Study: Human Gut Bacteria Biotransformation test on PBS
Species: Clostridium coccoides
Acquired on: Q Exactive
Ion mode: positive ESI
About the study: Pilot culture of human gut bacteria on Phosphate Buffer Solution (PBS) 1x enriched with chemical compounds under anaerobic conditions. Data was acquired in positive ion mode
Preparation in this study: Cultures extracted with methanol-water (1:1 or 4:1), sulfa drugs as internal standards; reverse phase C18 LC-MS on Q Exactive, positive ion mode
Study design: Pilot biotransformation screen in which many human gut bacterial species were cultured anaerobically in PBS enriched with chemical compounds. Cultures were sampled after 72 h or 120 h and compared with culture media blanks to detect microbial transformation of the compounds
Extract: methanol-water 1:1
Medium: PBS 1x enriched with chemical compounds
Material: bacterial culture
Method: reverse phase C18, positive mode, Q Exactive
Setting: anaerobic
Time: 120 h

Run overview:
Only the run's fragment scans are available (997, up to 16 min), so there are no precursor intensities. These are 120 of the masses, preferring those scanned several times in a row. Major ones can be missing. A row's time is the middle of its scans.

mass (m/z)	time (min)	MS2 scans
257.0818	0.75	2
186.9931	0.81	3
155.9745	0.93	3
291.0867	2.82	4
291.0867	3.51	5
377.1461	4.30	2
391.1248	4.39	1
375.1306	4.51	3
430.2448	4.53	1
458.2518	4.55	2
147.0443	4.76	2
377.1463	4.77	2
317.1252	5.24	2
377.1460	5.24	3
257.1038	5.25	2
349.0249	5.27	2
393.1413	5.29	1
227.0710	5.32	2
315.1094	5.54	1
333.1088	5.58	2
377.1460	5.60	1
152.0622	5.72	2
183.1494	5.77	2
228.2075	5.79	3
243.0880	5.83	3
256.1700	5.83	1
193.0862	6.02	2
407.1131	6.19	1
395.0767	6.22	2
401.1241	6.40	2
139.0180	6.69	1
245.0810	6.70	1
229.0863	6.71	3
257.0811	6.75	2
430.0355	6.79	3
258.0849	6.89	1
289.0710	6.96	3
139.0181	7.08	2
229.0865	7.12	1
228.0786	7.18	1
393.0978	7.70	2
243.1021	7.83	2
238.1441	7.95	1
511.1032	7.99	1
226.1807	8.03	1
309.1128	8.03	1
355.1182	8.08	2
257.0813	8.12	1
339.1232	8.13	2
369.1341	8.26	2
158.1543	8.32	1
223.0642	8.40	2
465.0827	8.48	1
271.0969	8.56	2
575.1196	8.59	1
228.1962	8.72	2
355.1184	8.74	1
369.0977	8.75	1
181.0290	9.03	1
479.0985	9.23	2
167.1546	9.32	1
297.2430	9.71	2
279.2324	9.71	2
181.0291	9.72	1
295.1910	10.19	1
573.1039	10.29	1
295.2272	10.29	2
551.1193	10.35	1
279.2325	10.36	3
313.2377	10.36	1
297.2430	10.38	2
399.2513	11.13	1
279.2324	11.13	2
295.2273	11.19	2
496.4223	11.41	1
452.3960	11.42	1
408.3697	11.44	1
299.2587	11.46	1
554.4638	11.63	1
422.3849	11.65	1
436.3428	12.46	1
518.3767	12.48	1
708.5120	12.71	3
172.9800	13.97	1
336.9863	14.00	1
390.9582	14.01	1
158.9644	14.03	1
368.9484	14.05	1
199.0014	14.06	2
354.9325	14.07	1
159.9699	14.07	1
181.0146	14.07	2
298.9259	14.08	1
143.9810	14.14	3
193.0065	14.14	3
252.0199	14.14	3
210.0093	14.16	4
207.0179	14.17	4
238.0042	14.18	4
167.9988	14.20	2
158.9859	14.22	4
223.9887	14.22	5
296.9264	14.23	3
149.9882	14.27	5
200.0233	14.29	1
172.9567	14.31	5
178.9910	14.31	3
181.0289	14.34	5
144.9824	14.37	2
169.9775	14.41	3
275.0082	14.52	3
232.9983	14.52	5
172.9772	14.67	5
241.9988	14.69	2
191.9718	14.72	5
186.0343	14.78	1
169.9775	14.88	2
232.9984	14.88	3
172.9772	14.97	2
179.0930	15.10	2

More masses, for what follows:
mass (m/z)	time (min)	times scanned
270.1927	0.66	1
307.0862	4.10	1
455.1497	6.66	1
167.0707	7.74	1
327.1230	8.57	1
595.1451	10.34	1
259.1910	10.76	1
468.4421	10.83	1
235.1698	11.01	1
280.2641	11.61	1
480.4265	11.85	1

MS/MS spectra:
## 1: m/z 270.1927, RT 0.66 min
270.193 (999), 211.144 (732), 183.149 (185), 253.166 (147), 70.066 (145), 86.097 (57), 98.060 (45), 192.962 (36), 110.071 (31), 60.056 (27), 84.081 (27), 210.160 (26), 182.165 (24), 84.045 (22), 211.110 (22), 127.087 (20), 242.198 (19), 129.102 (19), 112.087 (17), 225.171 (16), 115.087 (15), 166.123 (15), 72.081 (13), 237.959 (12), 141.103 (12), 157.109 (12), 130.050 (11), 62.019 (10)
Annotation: Tentatively cyclo(L-Leu-Arg), CC(C)CC1NC(=O)C(CCCNC(=N)N)NC1=O or a related isomer (C12H23N5O2, [M+H]+). Estimated probability 0.50.
Peaks:
270.193 = C12H24N5O2+ (precursor)
253.166 = C12H21N4O2+ (loss of NH3)
211.144 = C11H19N2O2+ (loss of CH5N3)
183.149 = C10H19N2O+ (loss of C2H5N3O)
110.071 = C5H8N3+ (loss of C7H16N2O2)
98.060 = C5H8NO+ (loss of C7H16N4O)
86.097 = C5H12N+ (loss of C7H12N4O2)
70.066 = C4H8N+
Structure candidates for C12H23N5O2 [M+H]+, most likely first:
cyclo(L-Leu-Arg), CC(C)CC1NC(=O)C(CCCNC(=N)N)NC1=O, p=0.19
CCC(C)C1NC(=O)C(CCCNC(=N)N)NC1=O (in silico), p=0.08
other, p=0.73

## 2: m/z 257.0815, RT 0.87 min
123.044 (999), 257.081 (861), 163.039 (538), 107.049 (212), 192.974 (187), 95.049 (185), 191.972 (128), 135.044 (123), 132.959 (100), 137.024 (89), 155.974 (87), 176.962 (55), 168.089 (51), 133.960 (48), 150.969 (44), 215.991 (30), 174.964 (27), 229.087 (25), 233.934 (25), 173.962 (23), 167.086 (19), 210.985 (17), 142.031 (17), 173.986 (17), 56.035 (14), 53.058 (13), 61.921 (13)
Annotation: Likely Dihydrodaidzein, O=C1c2ccc(O)cc2OCC1c1ccc(O)cc1 (C15H12O4, [M+H]+). Estimated probability 0.84. Likely class: Isoflavonoids.
Peaks:
257.081 = C15H13O4+ (precursor)
163.039 = C9H7O3+ (piece *C1COc2cc(O)ccc2C1=O)
137.024 = C7H5O3+ (loss of C8H8O)
135.044 = C8H7O2+ (loss of C7H6O2)
123.044 = C7H7O2+ (loss of C8H6O2)
107.049 = C7H7O+ (loss of C8H6O3)
95.049 = C6H7O+ (piece *c1ccc(O)cc1)
Structure candidates for C15H12O4 [M+H]+, most likely first:
Dihydrodaidzein, O=C1c2ccc(O)cc2OCC1c1ccc(O)cc1, p=0.84
4,6-dihydroxy-2-(4-hydroxyphenyl)-2,3-dihydroinden-1-one, O=C1c2cc(O)cc(O)c2CC1c1ccc(O)cc1, p=0.03
other, p=0.13

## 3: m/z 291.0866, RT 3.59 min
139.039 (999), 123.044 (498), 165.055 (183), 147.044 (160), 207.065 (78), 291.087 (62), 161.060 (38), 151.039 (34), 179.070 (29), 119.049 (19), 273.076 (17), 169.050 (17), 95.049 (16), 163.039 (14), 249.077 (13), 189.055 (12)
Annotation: epicatechin, C15H14O6, [M+H]+, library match (level 2). SMILES Oc1cc(O)cc2c1CC(O)C(c1ccc(O)c(O)c1)O2 Could also be 3`,4,4`,5,7-Pentahydroxyflavan (Oc1cc(O)c2c(c1)OC(c1ccc(O)c(O)c1)CC2O).
Peaks:
291.087 = C15H15O6+ (precursor)
273.076 = C15H13O5+ (loss of H2O)
249.077 = C13H13O5+ (loss of C2H2O)
207.065 = C11H11O4+ (loss of C4H4O2)
189.055 = C11H9O3+ (loss of C4H6O3)
179.070 = C10H11O3+ (loss of C5H4O3)
169.050 = C8H9O4+ (loss of C7H6O2)
165.055 = C9H9O3+ (loss of C6H6O3)
163.039 = C9H7O3+ (loss of C6H8O3)
161.060 = C10H9O2+ (loss of C5H6O4)
151.039 = C8H7O3+ (loss of C7H8O3)
147.044 = C9H7O2+ (loss of C6H8O4)
139.039 = C7H7O3+ (loss of C8H8O3)
123.044 = C7H7O2+ (loss of C8H8O4)
119.049 = C8H7O+ (loss of C7H8O5)
95.049 = C6H7O+ (loss of C9H8O5)

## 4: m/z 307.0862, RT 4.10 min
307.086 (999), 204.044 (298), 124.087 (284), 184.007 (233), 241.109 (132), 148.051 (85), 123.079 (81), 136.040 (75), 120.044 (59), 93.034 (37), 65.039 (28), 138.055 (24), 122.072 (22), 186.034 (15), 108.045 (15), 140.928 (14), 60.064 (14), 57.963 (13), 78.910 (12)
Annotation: Likely Cc1cc(C)nc(NS(=O)(=O)c2ccc(NC=O)cc2)n1 (C13H14N4O3S, [M+H]+). Estimated probability 0.73. Likely class: Benzene and substituted derivatives.
Peaks:
307.086 = C13H15N4O3S+ (precursor)
241.109 = C13H13N4O+ (loss of H2O2S)
204.044 = C6H10N3O3S+ (loss of C7H5N)
186.034 = C6H8N3O2S+ (piece *S(=O)(=O)Nc1nc(C)cc(C)n1)
184.007 = C7H6NO3S+ (piece *S(=O)(=O)c1ccc(NC=O)cc1)
148.051 = C7H6N3O+ (loss of C6H9NO2S)
138.055 = C7H8NO2+ (loss of C6H7N3OS)
136.040 = C7H6NO2+ (loss of C6H9N3OS)
124.087 = C6H10N3+ (piece *Nc1nc(C)cc(C)n1)
123.079 = C6H9N3+•
122.072 = C6H8N3+ (piece *Nc1nc(C)cc(C)n1)
120.044 = C7H6NO+ (piece *c1ccc(NC=O)cc1)
108.045 = C6H6NO+ (loss of C7H9N3O2S)
93.034 = C6H5O+
65.039 = C5H5+
Structure candidates for C13H14N4O3S [M+H]+, most likely first:
Cc1cc(C)nc(NS(=O)(=O)c2ccc(NC=O)cc2)n1, p=0.73
other, p=0.27

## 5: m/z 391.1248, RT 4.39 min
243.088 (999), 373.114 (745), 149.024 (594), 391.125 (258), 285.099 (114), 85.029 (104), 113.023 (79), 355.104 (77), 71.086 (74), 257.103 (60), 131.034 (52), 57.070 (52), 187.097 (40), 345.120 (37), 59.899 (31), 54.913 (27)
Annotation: [M+H]+ of C17H18N4O7; best candidate, uncertain: Cc1cc2nc3c(=O)[nH]c(=O)nc-3n(CC(O)C(O)C(O)C(=O)O)c2cc1C. Estimated probability 0.61.
Peaks:
391.125 = C17H19N4O7+ (precursor)
373.114 = C17H17N4O6+ (loss of H2O)
355.104 = C17H15N4O5+ (loss of 2 H2O)
285.099 = C14H13N4O3+ (loss of C3H6O4)
243.088 = C12H11N4O2+ (loss of C5H8O5)
149.024 = C8H5O3+
131.034 = C5H7O4+
113.023 = C5H5O3+
85.029 = C4H5O2+
71.086 = C5H11+
57.070 = C4H9+
Structure candidates for C17H18N4O7 [M+H]+, most likely first:
Cc1cc2nc3c(=O)[nH]c(=O)nc-3n(CC(O)C(O)C(O)C(=O)O)c2cc1C, p=0.61
other, p=0.39

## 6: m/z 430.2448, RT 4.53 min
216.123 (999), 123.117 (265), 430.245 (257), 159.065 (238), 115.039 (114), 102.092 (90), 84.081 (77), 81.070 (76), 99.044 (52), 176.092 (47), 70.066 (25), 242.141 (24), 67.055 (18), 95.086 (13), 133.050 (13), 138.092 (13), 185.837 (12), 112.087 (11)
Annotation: Likely COC(=O)CCC(=O)OCCN1C(C)(C)CC(OC(=O)CCC(=O)OC)CC1(C)C (C21H35NO8, [M+H]+). Estimated probability 0.77.
Peaks:
430.245 = C21H36NO8+ (precursor)
216.123 = C10H18NO4+
176.092 = C7H14NO4+
159.065 = C7H11O4+ (piece *CCOC(=O)CCC(=O)OC)
123.117 = C9H15+
115.039 = C5H7O3+ (piece *C(=O)CCC(=O)OC)
102.092 = C5H12NO+
99.044 = C5H7O2+
84.081 = C5H10N+ tetrahydropyridinium (piperidine type)
81.070 = C6H9+
Structure candidates for C21H35NO8 [M+H]+, most likely first:
COC(=O)CCC(=O)OCCN1C(C)(C)CC(OC(=O)CCC(=O)OC)CC1(C)C, p=0.77
other, p=0.23

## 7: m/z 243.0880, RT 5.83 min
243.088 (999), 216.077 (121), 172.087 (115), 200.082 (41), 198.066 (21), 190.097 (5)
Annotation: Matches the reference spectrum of lumichrome. Formula C12H10N4O2, ion [M+H]+, structure Cc1cc2nc3nc(O)nc(O)c3nc2cc1C.
Peaks:
243.088 = C12H11N4O2+ (precursor)
216.077 = C11H10N3O2+ (loss of HCN)
200.082 = C11H10N3O+ (loss of HNCO)
198.066 = C11H8N3O+ (loss of CH3NO)
172.087 = C10H10N3+ (loss of C2HNO2)

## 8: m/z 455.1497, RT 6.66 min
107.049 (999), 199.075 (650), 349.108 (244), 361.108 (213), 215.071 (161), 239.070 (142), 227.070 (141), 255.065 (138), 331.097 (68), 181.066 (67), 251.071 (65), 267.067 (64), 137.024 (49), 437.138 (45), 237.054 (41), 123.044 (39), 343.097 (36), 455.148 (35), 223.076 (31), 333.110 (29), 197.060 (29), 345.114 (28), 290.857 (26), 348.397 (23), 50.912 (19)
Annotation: Putatively epsilon-viniferin (C28H22O6, [M+H]+): Oc1ccc(C=Cc2cc(O)cc3c2C(c2cc(O)cc(O)c2)C(c2ccc(O)cc2)O3)cc1.
Peaks:
455.148 = C28H23O6+ (precursor)
361.108 = C22H17O5+ (loss of C6H6O)
349.108 = C21H17O5+ (loss of C7H6O)
343.097 = C22H15O4+ (loss of C6H8O2)
255.065 = C15H11O4+
251.071 = C16H11O3+
239.070 = C15H11O3+
227.070 = C14H11O3+
215.071 = C13H11O3+
199.075 = C13H11O2+
137.024 = C7H5O3+
123.044 = C7H7O2+
107.049 = C7H7O+

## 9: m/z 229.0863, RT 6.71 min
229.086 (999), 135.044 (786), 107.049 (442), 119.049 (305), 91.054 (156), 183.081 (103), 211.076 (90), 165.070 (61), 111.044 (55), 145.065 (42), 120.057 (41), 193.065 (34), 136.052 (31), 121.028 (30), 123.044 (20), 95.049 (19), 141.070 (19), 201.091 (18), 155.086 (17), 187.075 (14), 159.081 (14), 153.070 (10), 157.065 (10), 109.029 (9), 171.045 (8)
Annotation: Likely O=C1C=C(C=Cc2ccc(O)cc2)C=C(O)C1 (C14H12O3, [M+H]+). Estimated probability 0.75. Likely class: Stilbenes.
Peaks:
229.086 = C14H13O3+ (precursor)
211.076 = C14H11O2+ (loss of H2O)
193.065 = C14H9O+ (loss of 2 H2O)
183.081 = C13H11O+ (loss of CH2O2)
165.070 = C13H9+ (loss of CH2O2 + H2O)
145.065 = C10H9O+ (loss of C4H4O2)
135.044 = C8H7O2+ (piece *C=CC1=CC(=O)CC(O)=C1)
119.049 = C8H7O+ (piece *C=Cc1ccc(O)cc1)
111.044 = C6H7O2+ (piece *C1=CC(=O)CC(O)=C1)
107.049 = C7H7O+ (loss of C7H6O2)
91.054 = C7H7+ benzyl/tropylium
Structure candidates for C14H12O3 [M+H]+, most likely first:
O=C1C=C(C=Cc2ccc(O)cc2)C=C(O)C1, p=0.75
other, p=0.25

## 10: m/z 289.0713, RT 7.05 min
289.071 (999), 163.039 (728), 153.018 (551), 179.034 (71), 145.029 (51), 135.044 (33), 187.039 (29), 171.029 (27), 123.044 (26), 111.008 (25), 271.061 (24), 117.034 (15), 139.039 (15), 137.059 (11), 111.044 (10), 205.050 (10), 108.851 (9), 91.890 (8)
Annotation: Putatively Eriodictyol (C15H12O6, [M+H]+): O=C1CC(c2ccc(O)c(O)c2)Oc2cc(O)cc(O)c21 Could also be O=C1c2cc(O)cc(O)c2OCC1c1ccc(O)c(O)c1.
Peaks:
289.071 = C15H13O6+ (precursor)
271.061 = C15H11O5+ (loss of H2O)
205.050 = C11H9O4+ (loss of C4H4O2)
187.039 = C11H7O3+ (loss of C4H6O3)
179.034 = C9H7O4+ (loss of C6H6O2)
171.029 = C7H7O5+ (loss of C8H6O)
163.039 = C9H7O3+ (loss of C6H6O3)
153.018 = C7H5O4+ (loss of C8H8O2)
145.029 = C9H5O2+ (loss of C6H8O4)
139.039 = C7H7O3+ (loss of C8H6O3)
135.044 = C8H7O2+ (loss of C7H6O4)
123.044 = C7H7O2+ (loss of C8H6O4)
117.034 = C8H5O+ (loss of C7H8O5)
111.044 = C6H7O2+ (loss of C9H6O4)
111.008 = C5H3O3+ (loss of C10H10O3)

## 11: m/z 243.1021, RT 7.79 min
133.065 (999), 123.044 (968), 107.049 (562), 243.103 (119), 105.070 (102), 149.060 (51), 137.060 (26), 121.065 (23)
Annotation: Equol, C15H14O3, [M+H]+, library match (level 2). SMILES Oc1ccc(C2COc3cc(O)ccc3C2)cc1.
Peaks:
243.103 = C15H15O3+ (precursor)
149.060 = C9H9O2+ (piece *C1COc2cc(O)ccc2C1)
137.060 = C8H9O2+ (loss of C7H6O)
133.065 = C9H9O+ (loss of C6H6O2)
123.044 = C7H7O2+ (loss of C8H8O)
121.065 = C8H9O+ (loss of C7H6O2)
107.049 = C7H7O+ hydroxybenzyl
105.070 = C8H9+ (loss of C7H6O3)

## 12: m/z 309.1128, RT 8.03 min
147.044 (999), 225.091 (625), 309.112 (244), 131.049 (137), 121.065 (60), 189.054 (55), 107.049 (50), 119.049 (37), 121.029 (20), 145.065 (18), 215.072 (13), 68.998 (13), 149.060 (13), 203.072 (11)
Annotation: Neutral formula C19H16O4 ([M+H]+); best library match Bisdemethoxycurcumin, SMILES O=C(C=Cc1ccc(O)cc1)CC(=O)C=Cc1ccc(O)cc1. Could also be 5-hydroxy-1,7-bis(4-hydroxyphenyl)hepta-1,4,6-trien-3-one (O=C(C=Cc1ccc(O)cc1)C=C(O)C=Cc1ccc(O)cc1).
Peaks:
309.112 = C19H17O4+ (precursor)
225.091 = C15H13O2+ (loss of C4H4O2)
189.054 = C11H9O3+ (loss of C8H8O)
149.060 = C9H9O2+ (loss of C10H8O2)
147.044 = C9H7O2+ (loss of C10H10O2)
145.065 = C10H9O+ (loss of C9H8O3)
131.049 = C9H7O+ (loss of C10H10O3)
121.065 = C8H9O+ (loss of C11H8O3)
121.029 = C7H5O2+ (loss of C12H12O2)
119.049 = C8H7O+ (loss of C11H10O3)
107.049 = C7H7O+
68.998 = C3HO2+

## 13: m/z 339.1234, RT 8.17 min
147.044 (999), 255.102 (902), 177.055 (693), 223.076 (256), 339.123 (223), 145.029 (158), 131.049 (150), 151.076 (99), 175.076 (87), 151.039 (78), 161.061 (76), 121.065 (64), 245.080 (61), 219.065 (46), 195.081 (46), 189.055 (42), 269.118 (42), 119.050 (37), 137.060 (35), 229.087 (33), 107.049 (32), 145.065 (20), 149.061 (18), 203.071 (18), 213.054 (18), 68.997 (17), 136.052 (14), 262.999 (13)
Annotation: [M+H]+ of Demethoxycurcumin (C20H18O5); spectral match. O(C)c1cc(C=CC(=O)CC(=O)C=Cc2ccc(O)cc2)ccc1O. Class: Diarylheptanoids.
Peaks:
339.123 = C20H19O5+ (precursor)
269.118 = C17H17O3+ (loss of C3H2O2)
255.102 = C16H15O3+ (loss of C4H4O2)
229.087 = C14H13O3+ (loss of C6H6O2)
223.076 = C15H11O2+ (loss of C5H8O3)
219.065 = C12H11O4+ (piece *C(=O)CC(=O)C=Cc1ccc(O)c(OC)c1)
213.054 = C13H9O3+ (loss of C7H10O2)
203.071 = C12H11O3+ (loss of C8H8O2)
195.081 = C14H11O+ (loss of C6H8O4)
189.055 = C11H9O3+ (loss of C9H10O2)
177.055 = C10H9O3+ feruloyl acylium
175.076 = C11H11O2+ (loss of C9H8O3)
161.061 = C10H9O2+ (piece *CC(=O)C=Cc1ccc(O)cc1)
151.076 = C9H11O2+ (loss of C11H8O3)
151.039 = C8H7O3+ (loss of C12H12O2)
149.061 = C9H9O2+ (loss of C11H10O3)
147.044 = C9H7O2+ coumaroyl acylium
145.065 = C10H9O+ (loss of C10H10O4)
145.029 = C9H5O2+ (loss of C11H14O3)
137.060 = C8H9O2+
131.049 = C9H7O+
121.065 = C8H9O+ (piece *C=Cc1ccc(O)cc1)
119.050 = C8H7O+ (piece *C=Cc1ccc(O)cc1)
107.049 = C7H7O+
68.997 = C3HO2+

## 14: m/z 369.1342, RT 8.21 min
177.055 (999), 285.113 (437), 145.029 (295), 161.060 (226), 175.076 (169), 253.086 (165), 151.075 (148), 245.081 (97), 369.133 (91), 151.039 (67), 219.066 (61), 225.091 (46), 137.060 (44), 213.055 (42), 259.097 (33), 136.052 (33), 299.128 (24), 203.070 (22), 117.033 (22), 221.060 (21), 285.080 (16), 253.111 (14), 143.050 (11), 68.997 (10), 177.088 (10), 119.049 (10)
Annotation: Neutral formula C21H20O6 ([M+H]+); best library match curcumin, SMILES c1cc(C=CC(=O)CC(=O)C=Cc2ccc(O)c(OC)c2)cc(OC)c1O. The spectrum does not separate it from COc1cc(C=CC(=O)C=C(O)C=Cc2ccc(O)c(OC)c2)ccc1O. Belongs to Diarylheptanoids.
Peaks:
369.133 = C21H21O6+ (precursor)
299.128 = C18H19O4+ (loss of C3H2O2)
285.113 = C17H17O4+ (loss of C4H4O2)
259.097 = C15H15O4+ (loss of C6H6O2)
253.086 = C16H13O3+ (loss of C5H8O3)
245.081 = C14H13O4+ (loss of C7H8O2)
225.091 = C15H13O2+ (loss of C6H8O4)
221.060 = C15H9O2+ (loss of C6H12O4)
219.066 = C12H11O4+ (loss of C9H10O2)
213.055 = C13H9O3+ (loss of C8H12O3)
203.070 = C12H11O3+ (loss of C9H10O3)
177.055 = C10H9O3+ (loss of C11H12O3)
175.076 = C11H11O2+ (loss of C10H10O4)
161.060 = C10H9O2+
151.075 = C9H11O2+
151.039 = C8H7O3+
145.029 = C9H5O2+
137.060 = C8H9O2+
117.033 = C8H5O+

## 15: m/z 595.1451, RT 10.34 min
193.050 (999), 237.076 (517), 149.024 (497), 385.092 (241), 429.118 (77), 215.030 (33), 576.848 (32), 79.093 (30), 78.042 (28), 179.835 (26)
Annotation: [M+H]+ of C30H26O13; best candidate, uncertain: O=C(O)c1ccc(C(=O)OCCOC(=O)c2ccc(C(=O)OCCOC(=O)c3ccc(C(=O)OCCO)cc3)cc2)cc1. Estimated probability 0.57.
Peaks:
429.118 = C22H21O9+ (loss of C8H6O4)
385.092 = C20H17O8+
237.076 = C12H13O5+
193.050 = C10H9O4+
149.024 = C8H5O3+
Structure candidates for C30H26O13 [M+H]+, most likely first:
O=C(O)c1ccc(C(=O)OCCOC(=O)c2ccc(C(=O)OCCOC(=O)c3ccc(C(=O)OCCO)cc3)cc2)cc1, p=0.57
other, p=0.43

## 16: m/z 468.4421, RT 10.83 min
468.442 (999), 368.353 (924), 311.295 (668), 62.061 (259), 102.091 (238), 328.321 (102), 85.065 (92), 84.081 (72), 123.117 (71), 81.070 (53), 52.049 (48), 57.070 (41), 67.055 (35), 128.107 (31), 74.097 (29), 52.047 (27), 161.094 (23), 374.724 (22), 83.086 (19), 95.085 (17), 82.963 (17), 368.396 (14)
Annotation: [M+H]+ of C29H57NO3; probably CCCCCCCCCCCCCCCCCC(=O)OCCN1C(C)(C)CC(O)CC1(C)C or a near isomer. Estimated probability 0.72. Likely class: Fatty Acyls.
Peaks:
468.442 = C29H58NO3+ (precursor)
368.353 = C23H46NO2+ (loss of C6H12O)
328.321 = C20H42NO2+ (loss of C9H16O)
311.295 = C20H39O2+ (loss of C9H19NO)
123.117 = C9H15+
102.091 = C5H12NO+
85.065 = C5H9O+
84.081 = C5H10N+
81.070 = C6H9+
62.061 = C2H8NO+
57.070 = C4H9+

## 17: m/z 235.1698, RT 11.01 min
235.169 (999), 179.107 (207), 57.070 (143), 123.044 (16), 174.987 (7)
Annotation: Likely 3,5-Ditert-butyl-4-hydroxybenzaldehyde, CC(C)(C)c1cc(C=O)cc(C(C)(C)C)c1O (C15H22O2, [M+H]+). Estimated probability 0.88.
Peaks:
235.169 = C15H23O2+ (precursor)
179.107 = C11H15O2+ (piece *c1cc(C=O)cc(C(C)(C)C)c1O)
123.044 = C7H7O2+ (loss of C8H16)
57.070 = C4H9+ (piece *C(C)(C)C)
Structure candidates for C15H22O2 [M+H]+, most likely first:
3,5-Ditert-butyl-4-hydroxybenzaldehyde, CC(C)(C)c1cc(C=O)cc(C(C)(C)C)c1O, p=0.88
3,5-Di-tert-butylsalicylaldehyde, CC(C)(C)c1cc(C=O)c(O)c(C(C)(C)C)c1, p=0.06
other, p=0.06

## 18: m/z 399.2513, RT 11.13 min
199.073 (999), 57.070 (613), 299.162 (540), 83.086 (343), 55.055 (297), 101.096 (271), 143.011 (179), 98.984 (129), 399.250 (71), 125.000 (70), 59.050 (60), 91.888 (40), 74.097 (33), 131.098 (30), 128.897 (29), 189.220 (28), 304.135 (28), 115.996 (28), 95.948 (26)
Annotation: Tri(butoxyethyl)phosphate, CCCCOCCOP(=O)(OCCOCCCC)OCCOCCCC; C18H39O7P, [M+H]+. No standard was run. Estimated probability 0.97. Likely class: Organic phosphoric acids and derivatives.
Peaks:
399.250 = C18H40O7P+ (precursor)
299.162 = C12H28O6P+ (piece *OP(=O)(OCCOCCCC)OCCOCCCC)
199.073 = C6H16O5P+
143.011 = C2H8O5P+
125.000 = C2H6O4P+
101.096 = C6H13O+ (piece *CCOCCCC)
98.984 = H4O4P+
83.086 = C6H11+
59.050 = C3H7O+
57.070 = C4H9+ (piece *CCCC)
55.055 = C4H7+
Structure candidates for C18H39O7P [M+H]+, most likely first:
Tri(butoxyethyl)phosphate, CCCCOCCOP(=O)(OCCOCCCC)OCCOCCCC, p=0.97
other, p=0.03

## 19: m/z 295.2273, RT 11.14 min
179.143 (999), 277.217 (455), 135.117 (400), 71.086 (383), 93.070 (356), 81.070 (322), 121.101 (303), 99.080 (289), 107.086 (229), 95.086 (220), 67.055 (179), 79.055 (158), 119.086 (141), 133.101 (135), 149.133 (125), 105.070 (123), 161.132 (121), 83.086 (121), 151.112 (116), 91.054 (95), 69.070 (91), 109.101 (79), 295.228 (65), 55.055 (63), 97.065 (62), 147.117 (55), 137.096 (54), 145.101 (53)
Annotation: [M+H]+ of FA 18:3;O, C18H30O3; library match, given at the level the spectrum supports. Only the carbons, unsaturation and extra oxygens of the chain are known.
Peaks:
295.228 = C18H31O3+ (precursor)
277.217 = C18H29O2+ (loss of H2O)
179.143 = C12H19O+ (loss of C6H12O2)
161.132 = C12H17+ (loss of C6H14O3)
151.112 = C10H15O+ (loss of C8H16O2)
149.133 = C11H17+ (loss of C7H14O3)
147.117 = C11H15+ (loss of C7H16O3)
145.101 = C11H13+
137.096 = C9H13O+ (loss of C9H18O2)
135.117 = C10H15+ (loss of C8H16O3)
133.101 = C10H13+ (loss of C8H18O3)
121.101 = C9H13+ (loss of C9H18O3)
119.086 = C9H11+ (loss of C9H20O3)
109.101 = C8H13+ (loss of C10H18O3)
107.086 = C8H11+ (loss of C10H20O3)
105.070 = C8H9+ (loss of C10H22O3)
99.080 = C6H11O+ (loss of C12H20O2)
97.065 = C6H9O+ (loss of C12H22O2)
95.086 = C7H11+
93.070 = C7H9+
91.054 = C7H7+
83.086 = C6H11+
81.070 = C6H9+
79.055 = C6H7+
71.086 = C5H11+
69.070 = C5H9+
67.055 = C5H7+
55.055 = C4H7+

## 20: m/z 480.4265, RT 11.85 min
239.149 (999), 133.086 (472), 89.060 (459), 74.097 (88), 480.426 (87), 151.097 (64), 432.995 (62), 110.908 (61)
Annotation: Tentatively 2-[2-[2-[2-(2-hexadecoxyethoxy)ethoxy]ethoxy]ethoxy]ethanol, CCCCCCCCCCCCCCCCOCCOCCOCCOCCOCCO or a related isomer (C26H54O6, [M+NH4]+). Estimated probability 0.55. Likely class: Organooxygen compounds.
Peaks:
480.426 = C26H58NO6+ (precursor)
239.149 = C10H23O6+
151.097 = C6H15O4+

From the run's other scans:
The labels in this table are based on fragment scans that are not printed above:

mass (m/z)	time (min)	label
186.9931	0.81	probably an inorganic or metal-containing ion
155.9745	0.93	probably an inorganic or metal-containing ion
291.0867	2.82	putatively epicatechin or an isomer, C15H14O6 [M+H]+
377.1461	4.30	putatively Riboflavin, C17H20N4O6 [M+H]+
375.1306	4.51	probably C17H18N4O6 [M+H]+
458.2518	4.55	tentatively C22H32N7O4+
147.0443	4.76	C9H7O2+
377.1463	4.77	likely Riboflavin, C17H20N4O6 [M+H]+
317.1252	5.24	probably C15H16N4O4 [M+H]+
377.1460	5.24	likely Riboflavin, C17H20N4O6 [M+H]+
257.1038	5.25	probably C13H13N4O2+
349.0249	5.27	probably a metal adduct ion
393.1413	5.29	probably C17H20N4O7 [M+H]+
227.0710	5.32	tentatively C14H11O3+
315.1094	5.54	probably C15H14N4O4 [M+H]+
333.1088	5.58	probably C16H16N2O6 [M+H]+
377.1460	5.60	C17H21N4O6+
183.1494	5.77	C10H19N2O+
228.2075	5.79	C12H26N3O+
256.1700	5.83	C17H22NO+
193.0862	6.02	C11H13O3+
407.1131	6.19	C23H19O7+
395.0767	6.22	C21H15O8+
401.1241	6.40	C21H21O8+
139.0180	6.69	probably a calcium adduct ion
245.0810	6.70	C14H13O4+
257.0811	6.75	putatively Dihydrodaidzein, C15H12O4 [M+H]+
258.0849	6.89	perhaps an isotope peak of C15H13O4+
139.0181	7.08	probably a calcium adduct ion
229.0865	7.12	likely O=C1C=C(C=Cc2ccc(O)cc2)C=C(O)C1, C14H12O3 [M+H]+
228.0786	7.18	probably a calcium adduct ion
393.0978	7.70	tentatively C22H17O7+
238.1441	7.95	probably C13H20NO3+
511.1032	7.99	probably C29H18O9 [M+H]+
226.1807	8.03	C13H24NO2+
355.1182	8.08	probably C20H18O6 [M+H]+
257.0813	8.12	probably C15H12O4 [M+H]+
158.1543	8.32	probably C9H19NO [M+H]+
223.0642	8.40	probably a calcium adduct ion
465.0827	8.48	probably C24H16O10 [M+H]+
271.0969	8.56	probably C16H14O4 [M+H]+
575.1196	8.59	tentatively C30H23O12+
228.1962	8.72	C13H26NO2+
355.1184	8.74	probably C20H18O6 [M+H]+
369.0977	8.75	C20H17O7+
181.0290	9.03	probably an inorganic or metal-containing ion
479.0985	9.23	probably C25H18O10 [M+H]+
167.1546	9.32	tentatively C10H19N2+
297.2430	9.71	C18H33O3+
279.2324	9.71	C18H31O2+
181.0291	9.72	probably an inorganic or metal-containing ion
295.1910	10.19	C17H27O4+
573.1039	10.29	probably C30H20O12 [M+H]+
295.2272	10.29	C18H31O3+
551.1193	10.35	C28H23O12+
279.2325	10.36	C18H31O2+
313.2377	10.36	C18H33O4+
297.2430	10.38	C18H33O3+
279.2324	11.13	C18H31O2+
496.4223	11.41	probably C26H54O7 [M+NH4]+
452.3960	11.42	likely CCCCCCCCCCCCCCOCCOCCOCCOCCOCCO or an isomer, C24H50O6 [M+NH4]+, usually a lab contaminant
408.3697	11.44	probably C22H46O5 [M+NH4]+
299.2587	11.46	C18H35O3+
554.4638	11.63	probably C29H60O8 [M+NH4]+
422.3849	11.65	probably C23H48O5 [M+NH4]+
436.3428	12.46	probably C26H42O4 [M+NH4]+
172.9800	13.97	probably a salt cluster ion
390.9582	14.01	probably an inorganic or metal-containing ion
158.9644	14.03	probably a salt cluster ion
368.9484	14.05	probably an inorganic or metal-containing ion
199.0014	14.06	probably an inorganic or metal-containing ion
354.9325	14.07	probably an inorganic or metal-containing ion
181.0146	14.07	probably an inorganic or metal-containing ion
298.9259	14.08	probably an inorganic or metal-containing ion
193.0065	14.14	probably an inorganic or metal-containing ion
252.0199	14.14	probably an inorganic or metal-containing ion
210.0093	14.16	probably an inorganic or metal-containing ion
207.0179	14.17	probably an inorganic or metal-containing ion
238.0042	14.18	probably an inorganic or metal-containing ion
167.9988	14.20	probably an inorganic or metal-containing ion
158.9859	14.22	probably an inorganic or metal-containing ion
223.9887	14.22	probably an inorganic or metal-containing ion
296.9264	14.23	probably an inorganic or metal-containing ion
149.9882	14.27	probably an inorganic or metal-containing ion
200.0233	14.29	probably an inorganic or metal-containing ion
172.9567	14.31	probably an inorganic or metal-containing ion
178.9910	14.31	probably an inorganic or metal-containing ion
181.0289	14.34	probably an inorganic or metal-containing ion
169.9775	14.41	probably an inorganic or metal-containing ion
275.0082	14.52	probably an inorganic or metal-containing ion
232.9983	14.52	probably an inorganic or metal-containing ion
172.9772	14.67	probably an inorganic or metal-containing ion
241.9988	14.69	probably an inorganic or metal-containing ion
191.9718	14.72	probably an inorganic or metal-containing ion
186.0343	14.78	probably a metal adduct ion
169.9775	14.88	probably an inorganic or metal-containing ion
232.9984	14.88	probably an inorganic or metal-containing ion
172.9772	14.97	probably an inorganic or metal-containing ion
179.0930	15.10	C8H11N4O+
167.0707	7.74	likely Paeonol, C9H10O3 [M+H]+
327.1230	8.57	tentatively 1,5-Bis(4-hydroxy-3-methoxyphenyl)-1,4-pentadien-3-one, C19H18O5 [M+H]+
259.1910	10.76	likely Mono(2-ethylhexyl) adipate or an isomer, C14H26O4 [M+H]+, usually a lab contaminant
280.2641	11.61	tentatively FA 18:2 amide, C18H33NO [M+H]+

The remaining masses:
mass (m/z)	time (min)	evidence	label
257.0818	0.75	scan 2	likely Dihydrodaidzein, C15H12O4 [M+H]+
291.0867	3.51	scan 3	putatively epicatechin or an isomer, C15H14O6 [M+H]+
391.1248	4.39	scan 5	tentatively Cc1cc2nc3c(=O)[nH]c(=O)nc-3n(CC(O)C(O)C(O)C(=O)O)c2cc1C, C17H18N4O7 [M+H]+
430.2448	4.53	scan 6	likely COC(=O)CCC(=O)OCCN1C(C)(C)CC(OC(=O)CCC(=O)OC)CC1(C)C, C21H35NO8 [M+H]+, usually a lab contaminant
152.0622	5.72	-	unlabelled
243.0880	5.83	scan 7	putatively lumichrome, C12H10N4O2 [M+H]+
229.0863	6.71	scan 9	likely O=C1C=C(C=Cc2ccc(O)cc2)C=C(O)C1, C14H12O3 [M+H]+
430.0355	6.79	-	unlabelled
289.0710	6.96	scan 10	putatively Eriodictyol or an isomer, C15H12O6 [M+H]+
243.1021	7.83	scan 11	putatively Equol, C15H14O3 [M+H]+
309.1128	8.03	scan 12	putatively Bisdemethoxycurcumin or an isomer, C19H16O4 [M+H]+
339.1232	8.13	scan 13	putatively Demethoxycurcumin, C20H18O5 [M+H]+
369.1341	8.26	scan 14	putatively curcumin or an isomer, C21H20O6 [M+H]+
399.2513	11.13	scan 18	Tri(butoxyethyl)phosphate, C18H39O7P [M+H]+, usually a lab contaminant
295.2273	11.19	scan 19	putatively FA 18:3;O, C18H30O3 [M+H]+
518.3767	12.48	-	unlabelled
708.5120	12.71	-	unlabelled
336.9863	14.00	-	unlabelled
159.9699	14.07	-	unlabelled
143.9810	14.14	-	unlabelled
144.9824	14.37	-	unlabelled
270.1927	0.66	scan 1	tentatively cyclo(L-Leu-Arg) or an isomer, C12H23N5O2 [M+H]+
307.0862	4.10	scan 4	likely Cc1cc(C)nc(NS(=O)(=O)c2ccc(NC=O)cc2)n1, C13H14N4O3S [M+H]+
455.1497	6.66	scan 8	putatively epsilon-viniferin, C28H22O6 [M+H]+
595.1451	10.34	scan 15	tentatively O=C(O)c1ccc(C(=O)OCCOC(=O)c2ccc(C(=O)OCCOC(=O)c3ccc(C(=O)OCCO)cc3)cc2)cc1, C30H26O13 [M+H]+, usually a lab contaminant
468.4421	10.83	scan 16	likely CCCCCCCCCCCCCCCCCC(=O)OCCN1C(C)(C)CC(O)CC1(C)C or an isomer, C29H57NO3 [M+H]+, usually a lab contaminant
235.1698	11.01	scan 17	likely 3,5-Ditert-butyl-4-hydroxybenzaldehyde, C15H22O2 [M+H]+, usually a lab contaminant
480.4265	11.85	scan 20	tentatively 2-[2-[2-[2-(2-hexadecoxyethoxy)ethoxy]ethoxy]ethoxy]ethanol or an isomer, C26H54O6 [M+NH4]+, usually a lab contaminant

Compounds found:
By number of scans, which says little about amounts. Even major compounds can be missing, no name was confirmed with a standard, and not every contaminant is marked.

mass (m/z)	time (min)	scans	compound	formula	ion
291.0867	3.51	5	putatively epicatechin or an isomer	C15H14O6	[M+H]+
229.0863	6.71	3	likely O=C1C=C(C=Cc2ccc(O)cc2)C=C(O)C1	C14H12O3	[M+H]+
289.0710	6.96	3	putatively Eriodictyol or an isomer	C15H12O6	[M+H]+
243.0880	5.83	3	putatively lumichrome	C12H10N4O2	[M+H]+
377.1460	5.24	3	likely Riboflavin	C17H20N4O6	[M+H]+
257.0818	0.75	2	likely Dihydrodaidzein	C15H12O4	[M+H]+
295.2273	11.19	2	putatively FA 18:3;O	C18H30O3	[M+H]+
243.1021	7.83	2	putatively Equol	C15H14O3	[M+H]+
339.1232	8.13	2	putatively Demethoxycurcumin	C20H18O5	[M+H]+
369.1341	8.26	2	putatively curcumin or an isomer	C21H20O6	[M+H]+
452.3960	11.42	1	likely CCCCCCCCCCCCCCOCCOCCOCCOCCOCCO or an isomer, usually a lab contaminant	C24H50O6	[M+NH4]+
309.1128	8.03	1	putatively Bisdemethoxycurcumin or an isomer	C19H16O4	[M+H]+
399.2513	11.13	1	Tri(butoxyethyl)phosphate, usually a lab contaminant	C18H39O7P	[M+H]+
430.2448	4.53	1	likely COC(=O)CCC(=O)OCCN1C(C)(C)CC(OC(=O)CCC(=O)OC)CC1(C)C, usually a lab contaminant	C21H35NO8	[M+H]+
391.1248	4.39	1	tentatively Cc1cc2nc3c(=O)[nH]c(=O)nc-3n(CC(O)C(O)C(O)C(=O)O)c2cc1C	C17H18N4O7	[M+H]+
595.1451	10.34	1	tentatively O=C(O)c1ccc(C(=O)OCCOC(=O)c2ccc(C(=O)OCCOC(=O)c3ccc(C(=O)OCCO)cc3)cc2)cc1, usually a lab contaminant	C30H26O13	[M+H]+
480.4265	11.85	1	tentatively 2-[2-[2-[2-(2-hexadecoxyethoxy)ethoxy]ethoxy]ethoxy]ethanol or an isomer, usually a lab contaminant	C26H54O6	[M+NH4]+
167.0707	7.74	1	likely Paeonol	C9H10O3	[M+H]+
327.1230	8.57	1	tentatively 1,5-Bis(4-hydroxy-3-methoxyphenyl)-1,4-pentadien-3-one	C19H18O5	[M+H]+
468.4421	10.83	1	likely CCCCCCCCCCCCCCCCCC(=O)OCCN1C(C)(C)CC(O)CC1(C)C or an isomer, usually a lab contaminant	C29H57NO3	[M+H]+
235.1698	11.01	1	likely 3,5-Ditert-butyl-4-hydroxybenzaldehyde, usually a lab contaminant	C15H22O2	[M+H]+
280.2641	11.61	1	tentatively FA 18:2 amide	C18H33NO	[M+H]+
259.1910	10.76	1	likely Mono(2-ethylhexyl) adipate or an isomer, usually a lab contaminant	C14H26O4	[M+H]+
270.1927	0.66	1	tentatively cyclo(L-Leu-Arg) or an isomer	C12H23N5O2	[M+H]+
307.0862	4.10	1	likely Cc1cc(C)nc(NS(=O)(=O)c2ccc(NC=O)cc2)n1	C13H14N4O3S	[M+H]+
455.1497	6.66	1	putatively epsilon-viniferin	C28H22O6	[M+H]+